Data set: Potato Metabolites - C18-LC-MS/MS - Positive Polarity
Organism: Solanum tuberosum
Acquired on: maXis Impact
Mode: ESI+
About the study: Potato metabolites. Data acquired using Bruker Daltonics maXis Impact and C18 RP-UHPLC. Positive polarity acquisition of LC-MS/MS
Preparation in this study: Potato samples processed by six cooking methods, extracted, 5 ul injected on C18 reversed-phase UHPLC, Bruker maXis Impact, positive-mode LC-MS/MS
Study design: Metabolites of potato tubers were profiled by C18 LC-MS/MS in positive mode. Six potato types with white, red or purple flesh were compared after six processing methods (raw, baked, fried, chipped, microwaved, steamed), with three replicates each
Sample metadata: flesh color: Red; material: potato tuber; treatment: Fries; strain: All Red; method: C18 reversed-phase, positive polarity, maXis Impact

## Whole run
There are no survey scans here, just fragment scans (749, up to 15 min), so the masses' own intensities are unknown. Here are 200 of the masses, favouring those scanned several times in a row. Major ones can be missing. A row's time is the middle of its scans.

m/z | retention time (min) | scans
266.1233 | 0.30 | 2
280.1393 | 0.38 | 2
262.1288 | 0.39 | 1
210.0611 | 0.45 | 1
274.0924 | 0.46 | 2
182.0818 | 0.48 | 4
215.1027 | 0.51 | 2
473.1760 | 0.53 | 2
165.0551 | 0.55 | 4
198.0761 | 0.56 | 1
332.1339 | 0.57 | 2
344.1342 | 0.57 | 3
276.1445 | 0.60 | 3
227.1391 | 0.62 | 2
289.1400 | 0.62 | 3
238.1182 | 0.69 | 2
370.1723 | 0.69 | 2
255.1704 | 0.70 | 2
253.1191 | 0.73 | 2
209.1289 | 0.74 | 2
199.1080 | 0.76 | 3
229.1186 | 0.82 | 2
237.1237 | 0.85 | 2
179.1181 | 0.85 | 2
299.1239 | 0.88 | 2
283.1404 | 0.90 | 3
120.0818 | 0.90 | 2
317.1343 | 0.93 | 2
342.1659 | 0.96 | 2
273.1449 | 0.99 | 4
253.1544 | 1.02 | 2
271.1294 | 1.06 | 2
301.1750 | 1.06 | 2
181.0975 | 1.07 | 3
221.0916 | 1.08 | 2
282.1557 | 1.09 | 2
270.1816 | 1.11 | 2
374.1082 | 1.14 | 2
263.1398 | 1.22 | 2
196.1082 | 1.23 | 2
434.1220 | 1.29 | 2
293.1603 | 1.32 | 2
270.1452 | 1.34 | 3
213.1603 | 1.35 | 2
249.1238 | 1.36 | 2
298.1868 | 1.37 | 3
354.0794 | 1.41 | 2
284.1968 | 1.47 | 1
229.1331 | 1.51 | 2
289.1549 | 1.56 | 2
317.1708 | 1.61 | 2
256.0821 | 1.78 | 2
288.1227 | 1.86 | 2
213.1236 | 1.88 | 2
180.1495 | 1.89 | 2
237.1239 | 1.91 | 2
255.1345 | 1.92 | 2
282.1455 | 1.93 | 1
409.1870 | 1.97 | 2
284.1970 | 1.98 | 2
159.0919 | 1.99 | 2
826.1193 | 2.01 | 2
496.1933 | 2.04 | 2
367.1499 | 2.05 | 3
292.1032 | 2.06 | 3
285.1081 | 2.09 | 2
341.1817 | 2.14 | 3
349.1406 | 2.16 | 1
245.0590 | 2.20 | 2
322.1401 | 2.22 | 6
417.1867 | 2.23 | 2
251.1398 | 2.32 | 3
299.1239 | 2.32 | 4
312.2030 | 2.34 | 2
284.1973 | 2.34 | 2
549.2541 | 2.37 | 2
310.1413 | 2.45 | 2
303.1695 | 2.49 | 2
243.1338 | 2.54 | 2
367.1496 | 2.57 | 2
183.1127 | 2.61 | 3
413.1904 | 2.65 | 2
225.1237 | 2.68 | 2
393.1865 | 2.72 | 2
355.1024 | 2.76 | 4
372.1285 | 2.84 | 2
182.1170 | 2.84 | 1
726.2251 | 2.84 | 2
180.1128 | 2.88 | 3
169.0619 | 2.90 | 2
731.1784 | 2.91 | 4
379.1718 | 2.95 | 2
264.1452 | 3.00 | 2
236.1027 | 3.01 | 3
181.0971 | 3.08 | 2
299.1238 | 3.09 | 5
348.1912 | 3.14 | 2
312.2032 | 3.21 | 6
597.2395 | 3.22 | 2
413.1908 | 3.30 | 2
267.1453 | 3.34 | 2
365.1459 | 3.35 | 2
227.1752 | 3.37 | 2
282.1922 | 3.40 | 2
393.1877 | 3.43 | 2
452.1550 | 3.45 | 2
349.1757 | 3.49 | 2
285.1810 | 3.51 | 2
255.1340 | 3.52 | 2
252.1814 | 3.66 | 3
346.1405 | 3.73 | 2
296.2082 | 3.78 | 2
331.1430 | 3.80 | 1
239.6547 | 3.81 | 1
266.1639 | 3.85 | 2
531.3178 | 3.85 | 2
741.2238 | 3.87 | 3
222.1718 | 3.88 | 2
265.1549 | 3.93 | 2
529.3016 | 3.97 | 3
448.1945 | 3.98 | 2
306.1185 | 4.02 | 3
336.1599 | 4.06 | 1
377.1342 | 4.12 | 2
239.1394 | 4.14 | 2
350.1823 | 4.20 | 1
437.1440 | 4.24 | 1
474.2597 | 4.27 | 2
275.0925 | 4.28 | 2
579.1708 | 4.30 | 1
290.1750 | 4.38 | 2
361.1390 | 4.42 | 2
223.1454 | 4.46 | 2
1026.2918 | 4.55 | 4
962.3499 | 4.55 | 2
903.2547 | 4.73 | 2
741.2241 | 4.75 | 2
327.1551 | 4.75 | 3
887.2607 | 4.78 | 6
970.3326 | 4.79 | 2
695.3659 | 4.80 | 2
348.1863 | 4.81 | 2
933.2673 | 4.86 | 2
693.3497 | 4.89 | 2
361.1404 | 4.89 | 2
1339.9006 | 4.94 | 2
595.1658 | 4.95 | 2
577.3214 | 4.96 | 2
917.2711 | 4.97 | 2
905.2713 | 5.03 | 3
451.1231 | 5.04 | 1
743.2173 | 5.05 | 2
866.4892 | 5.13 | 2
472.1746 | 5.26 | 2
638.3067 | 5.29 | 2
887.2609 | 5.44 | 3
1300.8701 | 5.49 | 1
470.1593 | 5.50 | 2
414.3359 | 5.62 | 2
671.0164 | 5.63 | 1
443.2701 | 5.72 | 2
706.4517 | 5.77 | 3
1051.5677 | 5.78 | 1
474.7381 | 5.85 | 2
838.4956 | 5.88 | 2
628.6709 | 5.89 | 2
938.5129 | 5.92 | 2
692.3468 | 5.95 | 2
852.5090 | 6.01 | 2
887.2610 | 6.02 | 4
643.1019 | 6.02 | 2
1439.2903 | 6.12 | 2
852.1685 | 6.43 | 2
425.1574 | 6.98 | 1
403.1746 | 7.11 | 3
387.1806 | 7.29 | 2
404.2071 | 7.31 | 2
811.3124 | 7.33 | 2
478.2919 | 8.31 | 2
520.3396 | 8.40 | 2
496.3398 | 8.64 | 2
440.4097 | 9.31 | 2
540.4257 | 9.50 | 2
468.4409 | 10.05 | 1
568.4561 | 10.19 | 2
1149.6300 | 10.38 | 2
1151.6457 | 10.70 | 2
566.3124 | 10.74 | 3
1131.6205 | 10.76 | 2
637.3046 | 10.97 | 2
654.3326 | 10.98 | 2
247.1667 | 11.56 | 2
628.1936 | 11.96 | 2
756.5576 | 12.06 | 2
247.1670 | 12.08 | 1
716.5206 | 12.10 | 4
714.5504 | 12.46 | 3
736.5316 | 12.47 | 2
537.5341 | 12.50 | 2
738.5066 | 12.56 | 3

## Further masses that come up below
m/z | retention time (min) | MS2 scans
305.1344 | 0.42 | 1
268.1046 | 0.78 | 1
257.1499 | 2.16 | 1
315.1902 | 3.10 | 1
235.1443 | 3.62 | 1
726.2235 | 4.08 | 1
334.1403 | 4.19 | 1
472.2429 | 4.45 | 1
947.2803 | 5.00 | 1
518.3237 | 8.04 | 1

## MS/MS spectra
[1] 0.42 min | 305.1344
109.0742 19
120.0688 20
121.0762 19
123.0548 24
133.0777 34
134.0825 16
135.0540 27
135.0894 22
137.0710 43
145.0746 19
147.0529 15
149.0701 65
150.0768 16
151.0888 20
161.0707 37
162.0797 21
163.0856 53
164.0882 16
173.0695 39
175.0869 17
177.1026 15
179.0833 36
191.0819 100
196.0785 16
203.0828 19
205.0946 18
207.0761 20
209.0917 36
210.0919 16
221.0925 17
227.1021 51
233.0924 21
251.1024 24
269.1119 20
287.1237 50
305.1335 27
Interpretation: [M+H]+ of C12H20N2O7; probably Deoxyfructosazine, OCC(O)C(O)Cc1cnc(C(O)C(O)C(O)CO)cn1 or a near isomer. Likely class: Diazines.
Peaks:
m/z 305.1335 C12H21N2O7+ (precursor)
m/z 287.1237 C12H19N2O6+ loss of H2O
m/z 269.1119 C12H17N2O5+ loss of 2 H2O
m/z 251.1024 C12H15N2O4+ loss of 3 H2O
m/z 233.0924 C12H13N2O3+
m/z 227.1021 C10H15N2O4+ loss of C2H6O3
m/z 221.0925 C11H13N2O3+
m/z 209.0917 C10H13N2O3+
m/z 207.0761 C10H11N2O3+
m/z 203.0828 C11H11N2O2+
m/z 191.0819 C10H11N2O2+
m/z 177.1026 C10H13N2O+
m/z 175.0869 C10H11N2O+
m/z 163.0856 C9H11N2O+
m/z 162.0797 C9H10N2O+•
m/z 161.0707 C9H9N2O+
m/z 150.0768 C5H12NO4+
m/z 149.0701 C8H9N2O+
m/z 137.0710 C7H9N2O+
m/z 123.0548 C6H7N2O+
m/z 121.0762 C7H9N2+
m/z 120.0688 C7H8N2+•
Possible structures for C12H20N2O7 [M+H]+ (probability):
Deoxyfructosazine, OCC(O)C(O)Cc1cnc(C(O)C(O)C(O)CO)cn1 (18%)
OCC(O)C(O)Cc1cncc(C(O)C(O)C(O)CO)n1 (12%)
something else (70%)

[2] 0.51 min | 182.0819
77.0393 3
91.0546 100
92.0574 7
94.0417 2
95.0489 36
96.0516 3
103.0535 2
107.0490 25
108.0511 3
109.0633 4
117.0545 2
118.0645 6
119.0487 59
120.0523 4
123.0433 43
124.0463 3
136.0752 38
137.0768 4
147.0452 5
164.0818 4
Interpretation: Tyrosine, C9H11NO3, [M+H]+, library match (level 2). SMILES C(N)(Cc1ccc(O)cc1)C(=O)O. Class: Organic acids and derivatives > Carboxylic acids and derivatives.
Peaks:
m/z 147.0452 C9H7O2+ loss of H2O + NH3
m/z 136.0752 C8H10NO+ tyrosine immonium
m/z 123.0433 C7H7O2+ loss of C2H5NO
m/z 119.0487 C8H7O+ loss of CH5NO2
m/z 117.0545 C5H9O3+ loss of C4H3N
m/z 107.0490 C7H7O+ hydroxybenzyl
m/z 95.0489 C6H7O+ from *c1ccc(O)cc1
m/z 91.0546 C7H7+ benzyl/tropylium
m/z 77.0393 C6H5+ phenyl

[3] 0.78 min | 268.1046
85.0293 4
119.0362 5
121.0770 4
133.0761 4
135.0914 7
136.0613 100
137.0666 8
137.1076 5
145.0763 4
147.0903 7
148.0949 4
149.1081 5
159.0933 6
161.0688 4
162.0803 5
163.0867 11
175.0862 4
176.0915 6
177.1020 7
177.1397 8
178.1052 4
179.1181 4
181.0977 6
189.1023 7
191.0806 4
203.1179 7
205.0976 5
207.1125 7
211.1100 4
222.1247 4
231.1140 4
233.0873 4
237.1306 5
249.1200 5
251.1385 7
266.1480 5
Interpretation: [M+H]+ of C10H13N5O4; probably Adenosine, Nc1ncnc2c1ncn2C1OC(CO)C(O)C1O or a near isomer.
Peaks:
m/z 181.0977 C9H13N2O2+ loss of CHN3O2
m/z 163.0867 C9H11N2O+
m/z 149.1081 C9H13N2+
m/z 137.1076 C8H13N2+
m/z 136.0613 C5H6N5+
m/z 135.0914 C8H11N2+
m/z 121.0770 C7H9N2+
m/z 85.0293 C4H5O2+
Possible structures for C10H13N5O4 [M+H]+ (probability):
Adenosine, Nc1ncnc2c1ncn2C1OC(CO)C(O)C1O (44%)
something else (56%)

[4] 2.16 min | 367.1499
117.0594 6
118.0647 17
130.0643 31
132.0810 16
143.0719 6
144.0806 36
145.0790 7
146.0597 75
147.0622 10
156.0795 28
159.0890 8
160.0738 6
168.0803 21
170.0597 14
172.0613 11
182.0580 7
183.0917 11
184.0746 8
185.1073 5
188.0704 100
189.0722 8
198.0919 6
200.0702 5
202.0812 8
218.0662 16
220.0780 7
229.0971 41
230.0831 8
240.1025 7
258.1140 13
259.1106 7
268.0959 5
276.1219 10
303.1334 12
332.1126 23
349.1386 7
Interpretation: Formula C17H22N2O7, ion [M+H]+. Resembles 1-beta-D-Glucopyranosyl-L-tryptophan (C1(O)C(O)C(CO)OC(n2cc(CC(N)C(=O)O)c3ccccc32)C1O) but not peak for peak; possibly an isomer. Compound class: Nucleosides, nucleotides, and analogues / Nucleoside and nucleotide analogues.
Peaks:
m/z 332.1126 C17H18NO6+ loss of H2O + NH3
m/z 303.1334 C16H19N2O4+ loss of CH2O2 + H2O
m/z 276.1219 C15H18NO4+ loss of C2H5NO3
m/z 268.0959 C16H14NO3+
m/z 258.1140 C15H16NO3+
m/z 240.1025 C15H14NO2+
m/z 229.0971 C13H13N2O2+
m/z 218.0662 C8H12NO6+
m/z 200.0702 C12H10NO2+
m/z 198.0919 C13H12NO+
m/z 188.0704 C11H10NO2+
m/z 183.0917 C12H11N2+
m/z 172.0613 C7H10NO4+
m/z 170.0597 C11H8NO+
m/z 168.0803 C12H10N+
m/z 146.0597 C9H8NO+
m/z 144.0806 C10H10N+
m/z 132.0810 C9H10N+
m/z 130.0643 C9H8N+
m/z 118.0647 C8H8N+

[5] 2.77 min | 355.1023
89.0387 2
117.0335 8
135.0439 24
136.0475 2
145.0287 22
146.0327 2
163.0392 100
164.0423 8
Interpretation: Putatively Chlorogenic Acid (C16H18O9, [M+H]+): O=C(C=Cc1ccc(O)c(O)c1)OC1CC(O)(C(=O)O)CC(O)C1O Ambiguous: Cryptochlorogenic acid (O=C(C=Cc1ccc(O)c(O)c1)OC1C(O)CC(O)(C(=O)O)CC1O) fits too. (Organooxygen compounds).
Peaks:
m/z 163.0392 C9H7O3+
m/z 145.0287 C9H5O2+
m/z 135.0439 C8H7O2+
m/z 117.0335 C8H5O+
m/z 89.0387 C7H5+

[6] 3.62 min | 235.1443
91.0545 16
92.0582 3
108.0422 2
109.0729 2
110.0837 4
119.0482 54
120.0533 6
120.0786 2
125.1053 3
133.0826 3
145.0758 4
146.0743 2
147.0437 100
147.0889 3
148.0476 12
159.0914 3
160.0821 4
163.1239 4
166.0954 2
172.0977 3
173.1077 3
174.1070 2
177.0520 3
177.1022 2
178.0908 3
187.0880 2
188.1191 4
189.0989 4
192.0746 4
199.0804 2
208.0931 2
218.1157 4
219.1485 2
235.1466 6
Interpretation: Level 3: C13H18N2O2 | [M+H]+ | Coumaroyl putrescin or isomer | NCCCCNC(=O)C=Cc1ccc(O)cc1. Belongs to Phenylpropanoids and polyketides / Cinnamic acids and derivatives.
Peaks:
m/z 235.1466 C13H19N2O2+ (precursor)
m/z 147.0437 C9H7O2+ loss of C4H12N2
m/z 119.0482 C8H7O+
m/z 91.0545 C7H7+

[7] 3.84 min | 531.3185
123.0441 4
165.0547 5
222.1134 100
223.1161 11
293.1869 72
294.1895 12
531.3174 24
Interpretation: Likely Kukoamine A, O=C(CCc1ccc(O)c(O)c1)NCCCNCCCCNCCCNC(=O)CCc1ccc(O)c(O)c1 (C28H42N4O6, [M+H]+). Likely class: Phenols.
Peaks:
m/z 531.3174 C28H43N4O6+ (precursor)
m/z 293.1869 C16H25N2O3+ from *CCCCNCCCNC(=O)CCc1ccc(O)c(O)c1
m/z 222.1134 C12H16NO3+ from *CCCNC(=O)CCc1ccc(O)c(O)c1
m/z 165.0547 C9H9O3+ from *C(=O)CCc1ccc(O)c(O)c1
m/z 123.0441 C7H7O2+ from *Cc1ccc(O)c(O)c1
Possible structures for C28H42N4O6 [M+H]+ (probability):
Kukoamine A, O=C(CCc1ccc(O)c(O)c1)NCCCNCCCCNCCCNC(=O)CCc1ccc(O)c(O)c1 (80%)
Kukoamine B, NCCCN(CCCCNCCCNC(=O)CCc1ccc(O)c(O)c1)C(=O)CCc1ccc(O)c(O)c1 (14%)
something else (6%)

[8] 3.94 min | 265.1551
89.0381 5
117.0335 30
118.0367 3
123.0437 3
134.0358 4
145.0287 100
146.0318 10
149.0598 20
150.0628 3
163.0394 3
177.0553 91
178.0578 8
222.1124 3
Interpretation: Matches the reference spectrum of Feruloylputrescine. Formula C14H20N2O3, ion [M+H]+, structure COc1cc(C=CC(=O)NCCCCN)ccc1O. Belongs to Phenylpropanoids and polyketides / Cinnamic acids and derivatives.
Peaks:
m/z 177.0553 C10H9O3+ feruloyl acylium
m/z 149.0598 C9H9O2+ from *C=Cc1ccc(O)c(OC)c1
m/z 145.0287 C9H5O2+
m/z 117.0335 C8H5O+
m/z 89.0381 C7H5+

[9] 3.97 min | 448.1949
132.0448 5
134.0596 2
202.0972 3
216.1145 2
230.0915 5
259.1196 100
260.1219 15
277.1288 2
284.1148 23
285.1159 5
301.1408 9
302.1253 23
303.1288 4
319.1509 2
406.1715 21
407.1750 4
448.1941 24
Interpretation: [M+H]+ of C19H25N7O6; best candidate, uncertain: NC1=NC2NCC(CNc3ccc(C(=O)NC(CCC(=O)O)C(=O)O)cc3)NC2C(=O)N1. Likely class: Carboxylic acids and derivatives.
Peaks:
m/z 448.1941 C19H26N7O6+ (precursor)
m/z 406.1715 C18H24N5O6+ loss of CH2N2
m/z 302.1253 C14H16N5O3+
m/z 230.0915 C12H12N3O2+
m/z 132.0448 C8H6NO+
Possible structures for C19H25N7O6 [M+H]+ (probability):
NC1=NC2NCC(CNc3ccc(C(=O)NC(CCC(=O)O)C(=O)O)cc3)NC2C(=O)N1 (59%)
something else (41%)

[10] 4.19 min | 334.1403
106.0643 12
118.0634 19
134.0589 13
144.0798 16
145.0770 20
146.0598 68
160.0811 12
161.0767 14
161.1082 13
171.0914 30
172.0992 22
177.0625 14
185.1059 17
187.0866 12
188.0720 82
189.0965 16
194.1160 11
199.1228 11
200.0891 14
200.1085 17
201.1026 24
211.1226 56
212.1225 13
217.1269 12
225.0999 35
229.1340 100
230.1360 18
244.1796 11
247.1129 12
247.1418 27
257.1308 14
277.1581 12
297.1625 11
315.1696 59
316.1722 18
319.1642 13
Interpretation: Tentatively Golotimod, NC(CCC(=O)NC(Cc1c[nH]c2ccccc12)C(=O)O)C(=O)O or a related isomer (C16H19N3O5, [M+H]+). Likely class: Carboxylic acids and derivatives.
Peaks:
m/z 229.1340 C14H17N2O+
m/z 225.0999 C11H15NO4+•
m/z 211.1226 C14H15N2+
m/z 201.1026 C12H13N2O+
m/z 200.1085 C13H14NO+
m/z 199.1228 C13H15N2+
m/z 194.1160 C11H16NO2+
m/z 188.0720 C11H10NO2+
m/z 187.0866 C11H11N2O+
m/z 185.1059 C12H13N2+
m/z 172.0992 C11H12N2+•
m/z 171.0914 C11H11N2+
m/z 161.1082 C10H13N2+
m/z 146.0598 C9H8NO+
m/z 145.0770 C9H9N2+
m/z 144.0798 C10H10N+
m/z 134.0589 C8H8NO+
m/z 106.0643 C7H8N+
Possible structures for C16H19N3O5 [M+H]+ (probability):
Golotimod, NC(CCC(=O)NC(Cc1c[nH]c2ccccc12)C(=O)O)C(=O)O (25%)
something else (75%)

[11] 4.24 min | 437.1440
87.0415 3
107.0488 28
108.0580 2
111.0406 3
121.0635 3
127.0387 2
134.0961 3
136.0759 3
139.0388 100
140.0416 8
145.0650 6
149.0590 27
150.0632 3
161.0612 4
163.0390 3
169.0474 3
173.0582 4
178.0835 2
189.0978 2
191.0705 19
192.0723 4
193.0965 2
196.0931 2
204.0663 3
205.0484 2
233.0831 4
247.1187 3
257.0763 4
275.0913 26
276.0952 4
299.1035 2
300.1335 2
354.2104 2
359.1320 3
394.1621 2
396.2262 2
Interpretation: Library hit: OCC1OC(Oc2cc(O)c3c(c2)OC(c2ccc(O)cc2)C(O)C3)C(O)C(O)C1O; C21H24O10; [M+H]+. A positional isomer or stereoisomer could give the same spectrum. Compound class: Flavonoids.
Peaks:
m/z 275.0913 C15H15O5+
m/z 191.0705 C11H11O3+
m/z 163.0390 C9H7O3+
m/z 149.0590 C9H9O2+
m/z 145.0650 C10H9O+
m/z 139.0388 C7H7O3+
m/z 121.0635 C8H9O+
m/z 107.0488 C7H7O+

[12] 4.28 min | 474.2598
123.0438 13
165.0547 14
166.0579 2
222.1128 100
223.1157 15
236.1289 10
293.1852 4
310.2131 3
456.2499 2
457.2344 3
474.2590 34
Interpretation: Likely Di-dihydrocaffeoyl spermidine, O=C(CCc1ccc(O)c(O)c1)NCCCCNCCCNC(=O)CCc1ccc(O)c(O)c1 (C25H35N3O6, [M+H]+). Likely class: Phenols.
Peaks:
m/z 474.2590 C25H36N3O6+ (precursor)
m/z 293.1852 C16H25N2O3+
m/z 236.1289 C13H18NO3+ from *CCCCNC(=O)CCc1ccc(O)c(O)c1
m/z 222.1128 C12H16NO3+ from *CCCNC(=O)CCc1ccc(O)c(O)c1
m/z 165.0547 C9H9O3+ from *C(=O)CCc1ccc(O)c(O)c1
m/z 123.0438 C7H7O2+ from *Cc1ccc(O)c(O)c1
Possible structures for C25H35N3O6 [M+H]+ (probability):
Di-dihydrocaffeoyl spermidine, O=C(CCc1ccc(O)c(O)c1)NCCCCNCCCNC(=O)CCc1ccc(O)c(O)c1 (80%)
NCCCCN(CCCNC(=O)CCc1ccc(O)c(O)c1)C(=O)CCc1ccc(O)c(O)c1 (6%)
NCCCNCCCCN(C(=O)CCc1ccc(O)c(O)c1)C(=O)CCc1ccc(O)c(O)c1 (3%)
NCCCN(CCCCNC(=O)CCc1ccc(O)c(O)c1)C(=O)CCc1ccc(O)c(O)c1 (3%)
something else (8%)

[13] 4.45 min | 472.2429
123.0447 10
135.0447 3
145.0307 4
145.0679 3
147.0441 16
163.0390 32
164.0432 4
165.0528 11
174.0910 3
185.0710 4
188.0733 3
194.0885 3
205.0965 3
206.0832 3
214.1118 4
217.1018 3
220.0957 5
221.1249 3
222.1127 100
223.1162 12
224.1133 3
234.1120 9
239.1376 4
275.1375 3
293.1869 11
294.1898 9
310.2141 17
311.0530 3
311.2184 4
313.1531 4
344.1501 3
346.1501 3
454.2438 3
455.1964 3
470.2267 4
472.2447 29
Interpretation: [M+H]+ of C25H33N3O6; best candidate, uncertain: O=C(C=Cc1ccc(O)c(O)c1)NCCCCNCCCNC(=O)CCc1ccc(O)c(O)c1. Likely class: Phenols.
Peaks:
m/z 472.2447 C25H34N3O6+ (precursor)
m/z 313.1531 C18H21N2O3+
m/z 294.1898 C13H28NO6+
m/z 293.1869 C16H25N2O3+
m/z 234.1120 C13H16NO3+
m/z 222.1127 C12H16NO3+
m/z 220.0957 C12H14NO3+
m/z 165.0528 C7H7N3O2+•
m/z 163.0390 C9H7O3+
m/z 147.0441 C9H7O2+
m/z 123.0447 C7H7O2+
Possible structures for C25H33N3O6 [M+H]+ (probability):
O=C(C=Cc1ccc(O)c(O)c1)NCCCCNCCCNC(=O)CCc1ccc(O)c(O)c1 (59%)
something else (41%)

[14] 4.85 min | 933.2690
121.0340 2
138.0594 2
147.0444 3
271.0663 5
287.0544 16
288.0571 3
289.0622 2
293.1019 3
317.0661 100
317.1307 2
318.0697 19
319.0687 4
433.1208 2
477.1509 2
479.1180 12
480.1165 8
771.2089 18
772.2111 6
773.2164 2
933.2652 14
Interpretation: Level 3: C43H49O23 | [M]+ | Petunidin-3-coumaroyl rutinoside-5-glucoside or isomer | c1c(O)cc2[o+]c(-c3cc(O)c(O)c(OC)c3)c(OC3OC(COC4OC(C)C(OC(=O)C=Cc5ccc(O)cc5)C(O)C4O)C(O)C(O)C3O)cc2c1OC1OC(CO)C(O)C(O)C1O. (Flavonoids).
Peaks:
m/z 933.2652 C43H49O23+ (precursor)
m/z 771.2089 C37H39O18+
m/z 479.1180 C22H23O12+
m/z 317.0661 C16H13O7+

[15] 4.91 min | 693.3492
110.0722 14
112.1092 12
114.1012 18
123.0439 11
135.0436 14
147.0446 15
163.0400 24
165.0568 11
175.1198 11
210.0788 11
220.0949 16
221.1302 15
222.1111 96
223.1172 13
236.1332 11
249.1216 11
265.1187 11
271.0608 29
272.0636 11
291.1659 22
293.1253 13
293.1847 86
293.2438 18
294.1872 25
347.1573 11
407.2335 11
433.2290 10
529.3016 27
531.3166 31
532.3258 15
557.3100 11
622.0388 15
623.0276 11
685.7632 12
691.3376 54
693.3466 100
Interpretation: Likely O=C(C=Cc1ccc(O)c(O)c1)NCCCN(CCCCNCCCNC(=O)CCc1ccc(O)c(O)c1)C(=O)CCc1ccc(O)c(O)c1 (C37H48N4O9, [M+H]+).
Peaks:
m/z 693.3466 C37H49N4O9+ (precursor)
m/z 531.3166 C28H43N4O6+
m/z 529.3016 C28H41N4O6+
m/z 433.2290 C18H33N4O8+
m/z 407.2335 C25H31N2O3+
m/z 347.1573 C13H23N4O7+
m/z 293.2438 C14H33N2O4+
m/z 293.1847 C16H25N2O3+ from *CCCCNCCCNC(=O)CCc1ccc(O)c(O)c1
m/z 291.1659 C11H23N4O5+
m/z 265.1187 C13H17N2O4+
m/z 249.1216 C13H17N2O3+
m/z 210.0788 C13H10N2O+•
m/z 175.1198 C6H15N4O2+
m/z 165.0568 C12H7N+•
m/z 163.0400 C9H7O3+ caffeoyl acylium
m/z 147.0446 C9H7O2+ coumaroyl acylium
m/z 135.0436 C8H7O2+
m/z 123.0439 C7H7O2+ from *Cc1ccc(O)c(O)c1
m/z 110.0722 C5H8N3+
Possible structures for C37H48N4O9 [M+H]+ (probability):
O=C(C=Cc1ccc(O)c(O)c1)NCCCN(CCCCNCCCNC(=O)CCc1ccc(O)c(O)c1)C(=O)CCc1ccc(O)c(O)c1 (81%)
something else (19%)

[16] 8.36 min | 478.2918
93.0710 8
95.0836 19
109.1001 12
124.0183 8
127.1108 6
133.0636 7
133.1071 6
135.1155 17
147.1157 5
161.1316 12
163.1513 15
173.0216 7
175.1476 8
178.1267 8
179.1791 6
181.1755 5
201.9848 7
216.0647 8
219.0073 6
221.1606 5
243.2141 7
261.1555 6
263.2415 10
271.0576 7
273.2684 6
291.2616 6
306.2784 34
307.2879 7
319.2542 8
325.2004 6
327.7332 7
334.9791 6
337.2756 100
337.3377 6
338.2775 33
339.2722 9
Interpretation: Level 3: LPE 18:2 | C23H44NO7P | [M+H]+.
Peaks:
m/z 337.2756 C21H37O3+
m/z 306.2784 C20H36NO+
m/z 179.1791 C13H23+
m/z 175.1476 C13H19+
m/z 173.0216 C3H10O6P+
m/z 161.1316 C12H17+
m/z 147.1157 C11H15+
m/z 133.0636 C9H9O+
m/z 127.1108 C8H15O+
m/z 109.1001 C8H13+
m/z 93.0710 C7H9+

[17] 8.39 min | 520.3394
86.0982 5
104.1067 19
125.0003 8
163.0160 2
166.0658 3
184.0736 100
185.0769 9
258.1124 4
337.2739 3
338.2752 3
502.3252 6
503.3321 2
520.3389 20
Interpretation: LPC 18:2, C26H50NO7P, [M+H]+; lysophosphatidylcholine by its class-specific fragments.
Peaks:
m/z 520.3389 C26H51NO7P+ (precursor)
m/z 502.3252 C26H49NO6P+ loss of H2O
m/z 258.1124 C15H16NO3+
m/z 184.0736 C5H15NO4P+
m/z 125.0003 C2H6O4P+
m/z 104.1067 C5H14NO+

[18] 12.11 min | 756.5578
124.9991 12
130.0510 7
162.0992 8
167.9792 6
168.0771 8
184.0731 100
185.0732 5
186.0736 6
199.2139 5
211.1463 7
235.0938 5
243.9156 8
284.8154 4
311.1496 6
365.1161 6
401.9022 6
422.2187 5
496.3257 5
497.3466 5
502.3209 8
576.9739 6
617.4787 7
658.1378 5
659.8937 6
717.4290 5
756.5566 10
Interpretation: phosphatidylcholine; PC 34:3; C42H78NO8P; [M+H]+.
Peaks:
m/z 756.5566 C42H79NO8P+ (precursor)
m/z 211.1463 C9H24O3P+
m/z 184.0731 C5H15NO4P+
m/z 168.0771 C5H15NO3P+
m/z 130.0510 C5H8NO3+
m/z 124.9991 C2H6O4P+

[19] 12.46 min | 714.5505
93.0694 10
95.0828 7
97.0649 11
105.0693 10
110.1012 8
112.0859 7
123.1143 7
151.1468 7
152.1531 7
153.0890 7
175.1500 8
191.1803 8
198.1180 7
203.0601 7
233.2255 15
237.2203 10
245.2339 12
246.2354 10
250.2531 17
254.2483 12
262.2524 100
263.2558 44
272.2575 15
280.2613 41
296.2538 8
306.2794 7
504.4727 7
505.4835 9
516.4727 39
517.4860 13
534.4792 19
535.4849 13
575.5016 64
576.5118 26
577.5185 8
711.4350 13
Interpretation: A weak lead: HexCer 34:2;O3, C40H75NO9, [M+H]+.
Peaks:
m/z 577.5185 C37H69O4+
m/z 576.5118 C37H68O4+•
m/z 575.5016 C37H67O4+
m/z 535.4849 C38H63O+
m/z 534.4792 C38H62O+•
m/z 306.2794 C20H36NO+
m/z 280.2613 C18H34NO+
m/z 272.2575 C16H34NO2+
m/z 262.2524 C18H32N+
m/z 254.2483 C16H32NO+
m/z 250.2531 C17H32N+
m/z 246.2354 C18H30+•
m/z 237.2203 C16H29O+
m/z 233.2255 C17H29+
m/z 191.1803 C14H23+
m/z 105.0693 C8H9+
m/z 97.0649 C6H9O+
m/z 93.0694 C7H9+

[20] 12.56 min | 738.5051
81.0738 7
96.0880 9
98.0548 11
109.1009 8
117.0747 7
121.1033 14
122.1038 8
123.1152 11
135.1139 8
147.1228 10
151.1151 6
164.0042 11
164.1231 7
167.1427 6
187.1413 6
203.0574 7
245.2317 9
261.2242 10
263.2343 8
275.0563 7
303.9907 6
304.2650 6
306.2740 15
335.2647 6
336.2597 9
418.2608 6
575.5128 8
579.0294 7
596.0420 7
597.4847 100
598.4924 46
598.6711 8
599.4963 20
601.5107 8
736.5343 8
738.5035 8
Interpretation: phosphatidylethanolamine; PE 36:5; C41H72NO8P; [M+H]+.
Peaks:
m/z 738.5035 C41H73NO8P+ (precursor)
m/z 598.4924 C35H69NO4P+
m/z 418.2608 C24H36NO5+
m/z 304.2650 C20H34NO+
m/z 167.1427 C11H19O+
m/z 109.1009 C8H13+

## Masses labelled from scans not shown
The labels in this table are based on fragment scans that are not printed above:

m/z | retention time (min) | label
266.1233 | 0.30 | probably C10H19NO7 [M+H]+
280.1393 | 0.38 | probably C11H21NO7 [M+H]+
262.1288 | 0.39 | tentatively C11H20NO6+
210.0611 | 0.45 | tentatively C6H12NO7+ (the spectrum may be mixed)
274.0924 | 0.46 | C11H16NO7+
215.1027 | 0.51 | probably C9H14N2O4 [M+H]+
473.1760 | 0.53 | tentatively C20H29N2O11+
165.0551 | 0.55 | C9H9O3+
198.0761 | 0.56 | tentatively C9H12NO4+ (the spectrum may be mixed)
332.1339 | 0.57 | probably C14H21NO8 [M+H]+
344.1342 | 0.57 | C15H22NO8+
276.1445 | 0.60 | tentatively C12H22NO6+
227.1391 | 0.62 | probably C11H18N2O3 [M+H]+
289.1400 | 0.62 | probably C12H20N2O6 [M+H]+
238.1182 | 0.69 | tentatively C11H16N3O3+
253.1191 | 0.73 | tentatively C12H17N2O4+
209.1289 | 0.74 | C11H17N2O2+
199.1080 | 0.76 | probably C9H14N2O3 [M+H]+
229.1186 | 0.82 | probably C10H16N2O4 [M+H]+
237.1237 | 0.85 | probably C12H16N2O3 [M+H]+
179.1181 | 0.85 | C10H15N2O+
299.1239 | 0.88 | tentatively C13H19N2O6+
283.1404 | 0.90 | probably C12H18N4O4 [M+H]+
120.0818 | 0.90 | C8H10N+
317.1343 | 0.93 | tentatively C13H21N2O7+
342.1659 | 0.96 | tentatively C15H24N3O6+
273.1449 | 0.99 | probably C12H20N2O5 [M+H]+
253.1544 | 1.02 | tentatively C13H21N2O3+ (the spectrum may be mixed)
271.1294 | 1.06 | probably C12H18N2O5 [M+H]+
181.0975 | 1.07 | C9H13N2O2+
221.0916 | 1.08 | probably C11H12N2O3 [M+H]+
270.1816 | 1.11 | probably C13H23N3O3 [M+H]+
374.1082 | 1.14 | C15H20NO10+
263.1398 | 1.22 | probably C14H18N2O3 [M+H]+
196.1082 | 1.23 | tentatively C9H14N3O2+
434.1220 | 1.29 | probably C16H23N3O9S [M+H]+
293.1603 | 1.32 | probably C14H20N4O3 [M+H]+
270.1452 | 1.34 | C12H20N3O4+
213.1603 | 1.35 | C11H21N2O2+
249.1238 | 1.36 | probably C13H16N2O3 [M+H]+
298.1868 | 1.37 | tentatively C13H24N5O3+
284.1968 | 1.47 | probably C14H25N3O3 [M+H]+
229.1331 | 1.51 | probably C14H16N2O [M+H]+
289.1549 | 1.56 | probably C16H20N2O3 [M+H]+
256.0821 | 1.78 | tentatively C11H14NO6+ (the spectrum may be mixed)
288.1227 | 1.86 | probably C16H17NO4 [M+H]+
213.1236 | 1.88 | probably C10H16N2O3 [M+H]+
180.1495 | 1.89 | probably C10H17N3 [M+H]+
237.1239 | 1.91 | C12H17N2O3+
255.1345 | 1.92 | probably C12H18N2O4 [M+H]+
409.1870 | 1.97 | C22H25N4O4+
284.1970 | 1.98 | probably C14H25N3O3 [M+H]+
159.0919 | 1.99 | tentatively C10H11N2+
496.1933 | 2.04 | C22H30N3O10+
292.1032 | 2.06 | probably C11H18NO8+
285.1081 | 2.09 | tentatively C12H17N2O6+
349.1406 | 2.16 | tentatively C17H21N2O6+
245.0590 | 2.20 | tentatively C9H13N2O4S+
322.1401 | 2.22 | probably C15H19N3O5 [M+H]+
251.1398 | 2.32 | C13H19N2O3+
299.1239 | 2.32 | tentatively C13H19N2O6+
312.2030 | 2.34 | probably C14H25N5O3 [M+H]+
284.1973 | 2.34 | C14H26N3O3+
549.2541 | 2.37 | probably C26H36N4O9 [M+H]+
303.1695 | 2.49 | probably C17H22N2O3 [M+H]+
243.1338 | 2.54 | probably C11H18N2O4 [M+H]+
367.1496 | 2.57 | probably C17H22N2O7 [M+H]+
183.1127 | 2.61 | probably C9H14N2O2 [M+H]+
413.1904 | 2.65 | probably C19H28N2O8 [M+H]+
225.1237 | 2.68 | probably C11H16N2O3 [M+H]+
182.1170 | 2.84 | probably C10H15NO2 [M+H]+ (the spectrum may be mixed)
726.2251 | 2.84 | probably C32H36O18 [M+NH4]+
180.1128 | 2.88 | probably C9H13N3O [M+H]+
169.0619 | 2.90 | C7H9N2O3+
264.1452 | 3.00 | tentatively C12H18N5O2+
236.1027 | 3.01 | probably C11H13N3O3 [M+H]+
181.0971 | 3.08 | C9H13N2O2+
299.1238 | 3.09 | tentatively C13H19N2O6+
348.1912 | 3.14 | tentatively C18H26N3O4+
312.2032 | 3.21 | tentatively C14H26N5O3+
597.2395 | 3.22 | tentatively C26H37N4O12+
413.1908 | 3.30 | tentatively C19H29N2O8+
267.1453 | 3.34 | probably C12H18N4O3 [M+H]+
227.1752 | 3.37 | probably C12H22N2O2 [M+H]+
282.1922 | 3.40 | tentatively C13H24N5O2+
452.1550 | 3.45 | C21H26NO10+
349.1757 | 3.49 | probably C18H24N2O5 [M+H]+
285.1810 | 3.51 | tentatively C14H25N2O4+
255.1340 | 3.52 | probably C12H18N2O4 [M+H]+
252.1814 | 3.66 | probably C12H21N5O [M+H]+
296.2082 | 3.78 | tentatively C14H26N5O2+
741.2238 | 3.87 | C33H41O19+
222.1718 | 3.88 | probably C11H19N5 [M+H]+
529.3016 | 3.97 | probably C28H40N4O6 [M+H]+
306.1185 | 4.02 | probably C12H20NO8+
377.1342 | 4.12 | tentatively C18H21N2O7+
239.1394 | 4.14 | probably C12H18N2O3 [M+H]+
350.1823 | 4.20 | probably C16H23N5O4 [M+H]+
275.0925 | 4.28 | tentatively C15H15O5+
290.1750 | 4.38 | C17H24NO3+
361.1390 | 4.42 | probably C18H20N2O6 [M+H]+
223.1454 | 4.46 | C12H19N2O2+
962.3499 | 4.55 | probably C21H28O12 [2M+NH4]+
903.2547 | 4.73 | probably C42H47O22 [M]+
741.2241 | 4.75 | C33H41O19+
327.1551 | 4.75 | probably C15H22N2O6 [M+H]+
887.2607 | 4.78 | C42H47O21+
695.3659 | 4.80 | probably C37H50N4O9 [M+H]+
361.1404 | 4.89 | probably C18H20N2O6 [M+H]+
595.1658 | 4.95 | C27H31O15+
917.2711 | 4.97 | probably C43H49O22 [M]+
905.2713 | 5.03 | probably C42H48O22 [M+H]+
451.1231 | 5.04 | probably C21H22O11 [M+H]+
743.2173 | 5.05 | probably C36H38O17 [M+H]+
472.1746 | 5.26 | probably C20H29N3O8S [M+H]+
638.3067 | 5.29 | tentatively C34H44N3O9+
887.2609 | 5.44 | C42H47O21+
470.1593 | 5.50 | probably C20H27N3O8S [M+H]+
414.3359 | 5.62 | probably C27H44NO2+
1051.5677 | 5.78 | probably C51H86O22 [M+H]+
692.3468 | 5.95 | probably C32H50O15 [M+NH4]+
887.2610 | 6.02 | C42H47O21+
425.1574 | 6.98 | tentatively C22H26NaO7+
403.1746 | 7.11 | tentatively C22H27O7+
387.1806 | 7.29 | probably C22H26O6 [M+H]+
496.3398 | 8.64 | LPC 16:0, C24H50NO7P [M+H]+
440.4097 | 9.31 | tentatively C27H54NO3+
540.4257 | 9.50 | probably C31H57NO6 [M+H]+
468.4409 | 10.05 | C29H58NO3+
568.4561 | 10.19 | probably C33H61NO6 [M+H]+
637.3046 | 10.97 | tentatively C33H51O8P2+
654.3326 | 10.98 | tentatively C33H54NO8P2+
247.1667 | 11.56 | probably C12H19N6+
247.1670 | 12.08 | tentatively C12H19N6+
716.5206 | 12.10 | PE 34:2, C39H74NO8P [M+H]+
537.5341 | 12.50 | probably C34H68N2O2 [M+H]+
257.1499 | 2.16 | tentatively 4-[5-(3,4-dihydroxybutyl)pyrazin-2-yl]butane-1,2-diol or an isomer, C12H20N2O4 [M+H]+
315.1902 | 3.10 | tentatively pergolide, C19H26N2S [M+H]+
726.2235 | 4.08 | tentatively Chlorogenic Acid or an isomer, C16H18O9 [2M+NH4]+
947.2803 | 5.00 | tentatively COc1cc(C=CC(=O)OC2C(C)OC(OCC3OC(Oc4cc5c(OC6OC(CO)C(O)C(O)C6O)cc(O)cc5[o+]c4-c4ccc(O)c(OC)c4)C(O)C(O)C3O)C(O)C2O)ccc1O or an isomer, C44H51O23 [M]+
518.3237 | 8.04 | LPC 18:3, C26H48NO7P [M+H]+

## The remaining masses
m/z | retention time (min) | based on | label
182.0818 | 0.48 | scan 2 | putatively Tyrosine, C9H11NO3 [M+H]+
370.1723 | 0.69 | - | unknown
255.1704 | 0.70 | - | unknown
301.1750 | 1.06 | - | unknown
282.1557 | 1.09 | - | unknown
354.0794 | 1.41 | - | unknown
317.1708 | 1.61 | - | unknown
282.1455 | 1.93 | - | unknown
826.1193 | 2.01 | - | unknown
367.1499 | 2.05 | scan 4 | tentatively 1-beta-D-Glucopyranosyl-L-tryptophan or an isomer, C17H22N2O7 [M+H]+
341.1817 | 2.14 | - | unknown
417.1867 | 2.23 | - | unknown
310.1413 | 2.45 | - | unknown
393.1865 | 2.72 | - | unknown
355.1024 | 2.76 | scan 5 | putatively Chlorogenic Acid or an isomer, C16H18O9 [M+H]+
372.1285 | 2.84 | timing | probably [M+NH4]+ of the molecule that gives 355.1024 (putatively Chlorogenic Acid or an isomer)
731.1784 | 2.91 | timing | probably [M+Na]+ of the molecule that gives 726.2251 (C32H36O18)
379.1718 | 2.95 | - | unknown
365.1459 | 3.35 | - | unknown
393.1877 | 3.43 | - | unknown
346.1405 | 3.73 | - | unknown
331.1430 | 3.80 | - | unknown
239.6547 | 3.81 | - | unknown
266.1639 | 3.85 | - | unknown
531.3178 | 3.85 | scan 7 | likely Kukoamine A, C28H42N4O6 [M+H]+
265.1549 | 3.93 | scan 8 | putatively Feruloylputrescine, C14H20N2O3 [M+H]+
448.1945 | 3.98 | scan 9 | tentatively NC1=NC2NCC(CNc3ccc(C(=O)NC(CCC(=O)O)C(=O)O)cc3)NC2C(=O)N1, C19H25N7O6 [M+H]+
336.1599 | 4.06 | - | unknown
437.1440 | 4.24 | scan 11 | putatively OCC1OC(Oc2cc(O)c3c(c2)OC(c2ccc(O)cc2)C(O)C3)C(O)C(O)C1O or an isomer, C21H24O10 [M+H]+
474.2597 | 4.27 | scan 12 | likely Di-dihydrocaffeoyl spermidine, C25H35N3O6 [M+H]+
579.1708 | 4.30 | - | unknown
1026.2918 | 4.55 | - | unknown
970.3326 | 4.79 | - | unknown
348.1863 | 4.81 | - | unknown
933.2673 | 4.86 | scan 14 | tentatively Petunidin-3-coumaroyl rutinoside-5-glucoside or an isomer, C43H49O23 [M]+
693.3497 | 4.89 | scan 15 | likely O=C(C=Cc1ccc(O)c(O)c1)NCCCN(CCCCNCCCNC(=O)CCc1ccc(O)c(O)c1)C(=O)CCc1ccc(O)c(O)c1, C37H48N4O9 [M+H]+
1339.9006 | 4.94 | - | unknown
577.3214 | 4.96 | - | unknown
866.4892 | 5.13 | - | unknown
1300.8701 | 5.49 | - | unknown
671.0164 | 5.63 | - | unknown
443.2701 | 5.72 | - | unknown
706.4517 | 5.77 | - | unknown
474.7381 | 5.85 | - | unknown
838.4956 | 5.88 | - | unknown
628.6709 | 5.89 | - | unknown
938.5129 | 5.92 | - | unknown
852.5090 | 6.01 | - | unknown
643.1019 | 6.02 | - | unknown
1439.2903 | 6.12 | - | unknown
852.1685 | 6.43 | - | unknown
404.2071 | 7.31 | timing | probably [M+NH4]+ of the molecule that gives 387.1806 (C22H26O6)
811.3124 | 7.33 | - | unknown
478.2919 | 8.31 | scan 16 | LPE 18:2, C23H44NO7P [M+H]+
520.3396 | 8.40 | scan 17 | LPC 18:2, C26H50NO7P [M+H]+
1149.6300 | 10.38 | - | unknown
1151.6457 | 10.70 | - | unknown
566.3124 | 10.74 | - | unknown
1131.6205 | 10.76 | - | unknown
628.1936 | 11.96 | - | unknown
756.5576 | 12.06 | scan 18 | PC 34:3, C42H78NO8P [M+H]+
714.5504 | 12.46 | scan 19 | tentatively HexCer 34:2;O3, C40H75NO9 [M+H]+
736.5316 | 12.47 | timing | probably [M+Na]+ of the molecule that gives 714.5504 (tentatively HexCer 34:2;O3)
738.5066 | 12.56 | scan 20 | PE 36:5, C41H72NO8P [M+H]+
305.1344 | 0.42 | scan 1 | likely Deoxyfructosazine or an isomer, C12H20N2O7 [M+H]+
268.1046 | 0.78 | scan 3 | likely Adenosine or an isomer, C10H13N5O4 [M+H]+
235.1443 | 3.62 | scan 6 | tentatively Coumaroyl putrescin or an isomer, C13H18N2O2 [M+H]+
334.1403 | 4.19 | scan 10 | tentatively Golotimod or an isomer, C16H19N3O5 [M+H]+
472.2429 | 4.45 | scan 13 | tentatively O=C(C=Cc1ccc(O)c(O)c1)NCCCCNCCCNC(=O)CCc1ccc(O)c(O)c1, C25H33N3O6 [M+H]+

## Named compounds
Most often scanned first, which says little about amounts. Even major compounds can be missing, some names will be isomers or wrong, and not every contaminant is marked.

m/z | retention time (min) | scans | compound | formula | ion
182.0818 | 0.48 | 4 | putatively Tyrosine | C9H11NO3 | [M+H]+
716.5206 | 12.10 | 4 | PE 34:2 | C39H74NO8P | [M+H]+
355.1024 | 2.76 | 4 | putatively Chlorogenic Acid or an isomer | C16H18O9 | [M+H]+
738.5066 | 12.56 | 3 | PE 36:5 | C41H72NO8P | [M+H]+
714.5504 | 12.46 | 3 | tentatively HexCer 34:2;O3 | C40H75NO9 | [M+H]+
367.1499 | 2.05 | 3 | tentatively 1-beta-D-Glucopyranosyl-L-tryptophan or an isomer | C17H22N2O7 | [M+H]+
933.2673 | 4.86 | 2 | tentatively Petunidin-3-coumaroyl rutinoside-5-glucoside or an isomer | C43H49O23 | [M]+
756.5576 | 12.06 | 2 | PC 34:3 | C42H78NO8P | [M+H]+
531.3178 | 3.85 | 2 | likely Kukoamine A | C28H42N4O6 | [M+H]+
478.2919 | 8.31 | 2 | LPE 18:2 | C23H44NO7P | [M+H]+
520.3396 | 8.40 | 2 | LPC 18:2 | C26H50NO7P | [M+H]+
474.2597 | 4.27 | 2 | likely Di-dihydrocaffeoyl spermidine | C25H35N3O6 | [M+H]+
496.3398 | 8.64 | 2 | LPC 16:0 | C24H50NO7P | [M+H]+
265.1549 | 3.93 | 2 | putatively Feruloylputrescine | C14H20N2O3 | [M+H]+
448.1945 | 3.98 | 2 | tentatively NC1=NC2NCC(CNc3ccc(C(=O)NC(CCC(=O)O)C(=O)O)cc3)NC2C(=O)N1 | C19H25N7O6 | [M+H]+
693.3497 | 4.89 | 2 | likely O=C(C=Cc1ccc(O)c(O)c1)NCCCN(CCCCNCCCNC(=O)CCc1ccc(O)c(O)c1)C(=O)CCc1ccc(O)c(O)c1 | C37H48N4O9 | [M+H]+
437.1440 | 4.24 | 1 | putatively OCC1OC(Oc2cc(O)c3c(c2)OC(c2ccc(O)cc2)C(O)C3)C(O)C(O)C1O or an isomer | C21H24O10 | [M+H]+
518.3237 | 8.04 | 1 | LPC 18:3 | C26H48NO7P | [M+H]+
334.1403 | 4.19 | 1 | tentatively Golotimod or an isomer | C16H19N3O5 | [M+H]+
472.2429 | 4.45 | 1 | tentatively O=C(C=Cc1ccc(O)c(O)c1)NCCCCNCCCNC(=O)CCc1ccc(O)c(O)c1 | C25H33N3O6 | [M+H]+
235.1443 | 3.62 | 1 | tentatively Coumaroyl putrescin or an isomer | C13H18N2O2 | [M+H]+
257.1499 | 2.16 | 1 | tentatively 4-[5-(3,4-dihydroxybutyl)pyrazin-2-yl]butane-1,2-diol or an isomer | C12H20N2O4 | [M+H]+
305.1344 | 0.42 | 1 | likely Deoxyfructosazine or an isomer | C12H20N2O7 | [M+H]+
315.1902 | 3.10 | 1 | tentatively pergolide | C19H26N2S | [M+H]+
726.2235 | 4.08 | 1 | tentatively Chlorogenic Acid or an isomer | C16H18O9 | [2M+NH4]+
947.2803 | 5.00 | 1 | tentatively COc1cc(C=CC(=O)OC2C(C)OC(OCC3OC(Oc4cc5c(OC6OC(CO)C(O)C(O)C6O)cc(O)cc5[o+]c4-c4ccc(O)c(OC)c4)C(O)C(O)C3O)C(O)C2O)ccc1O or an isomer | C44H51O23 | [M]+
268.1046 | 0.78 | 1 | likely Adenosine or an isomer | C10H13N5O4 | [M+H]+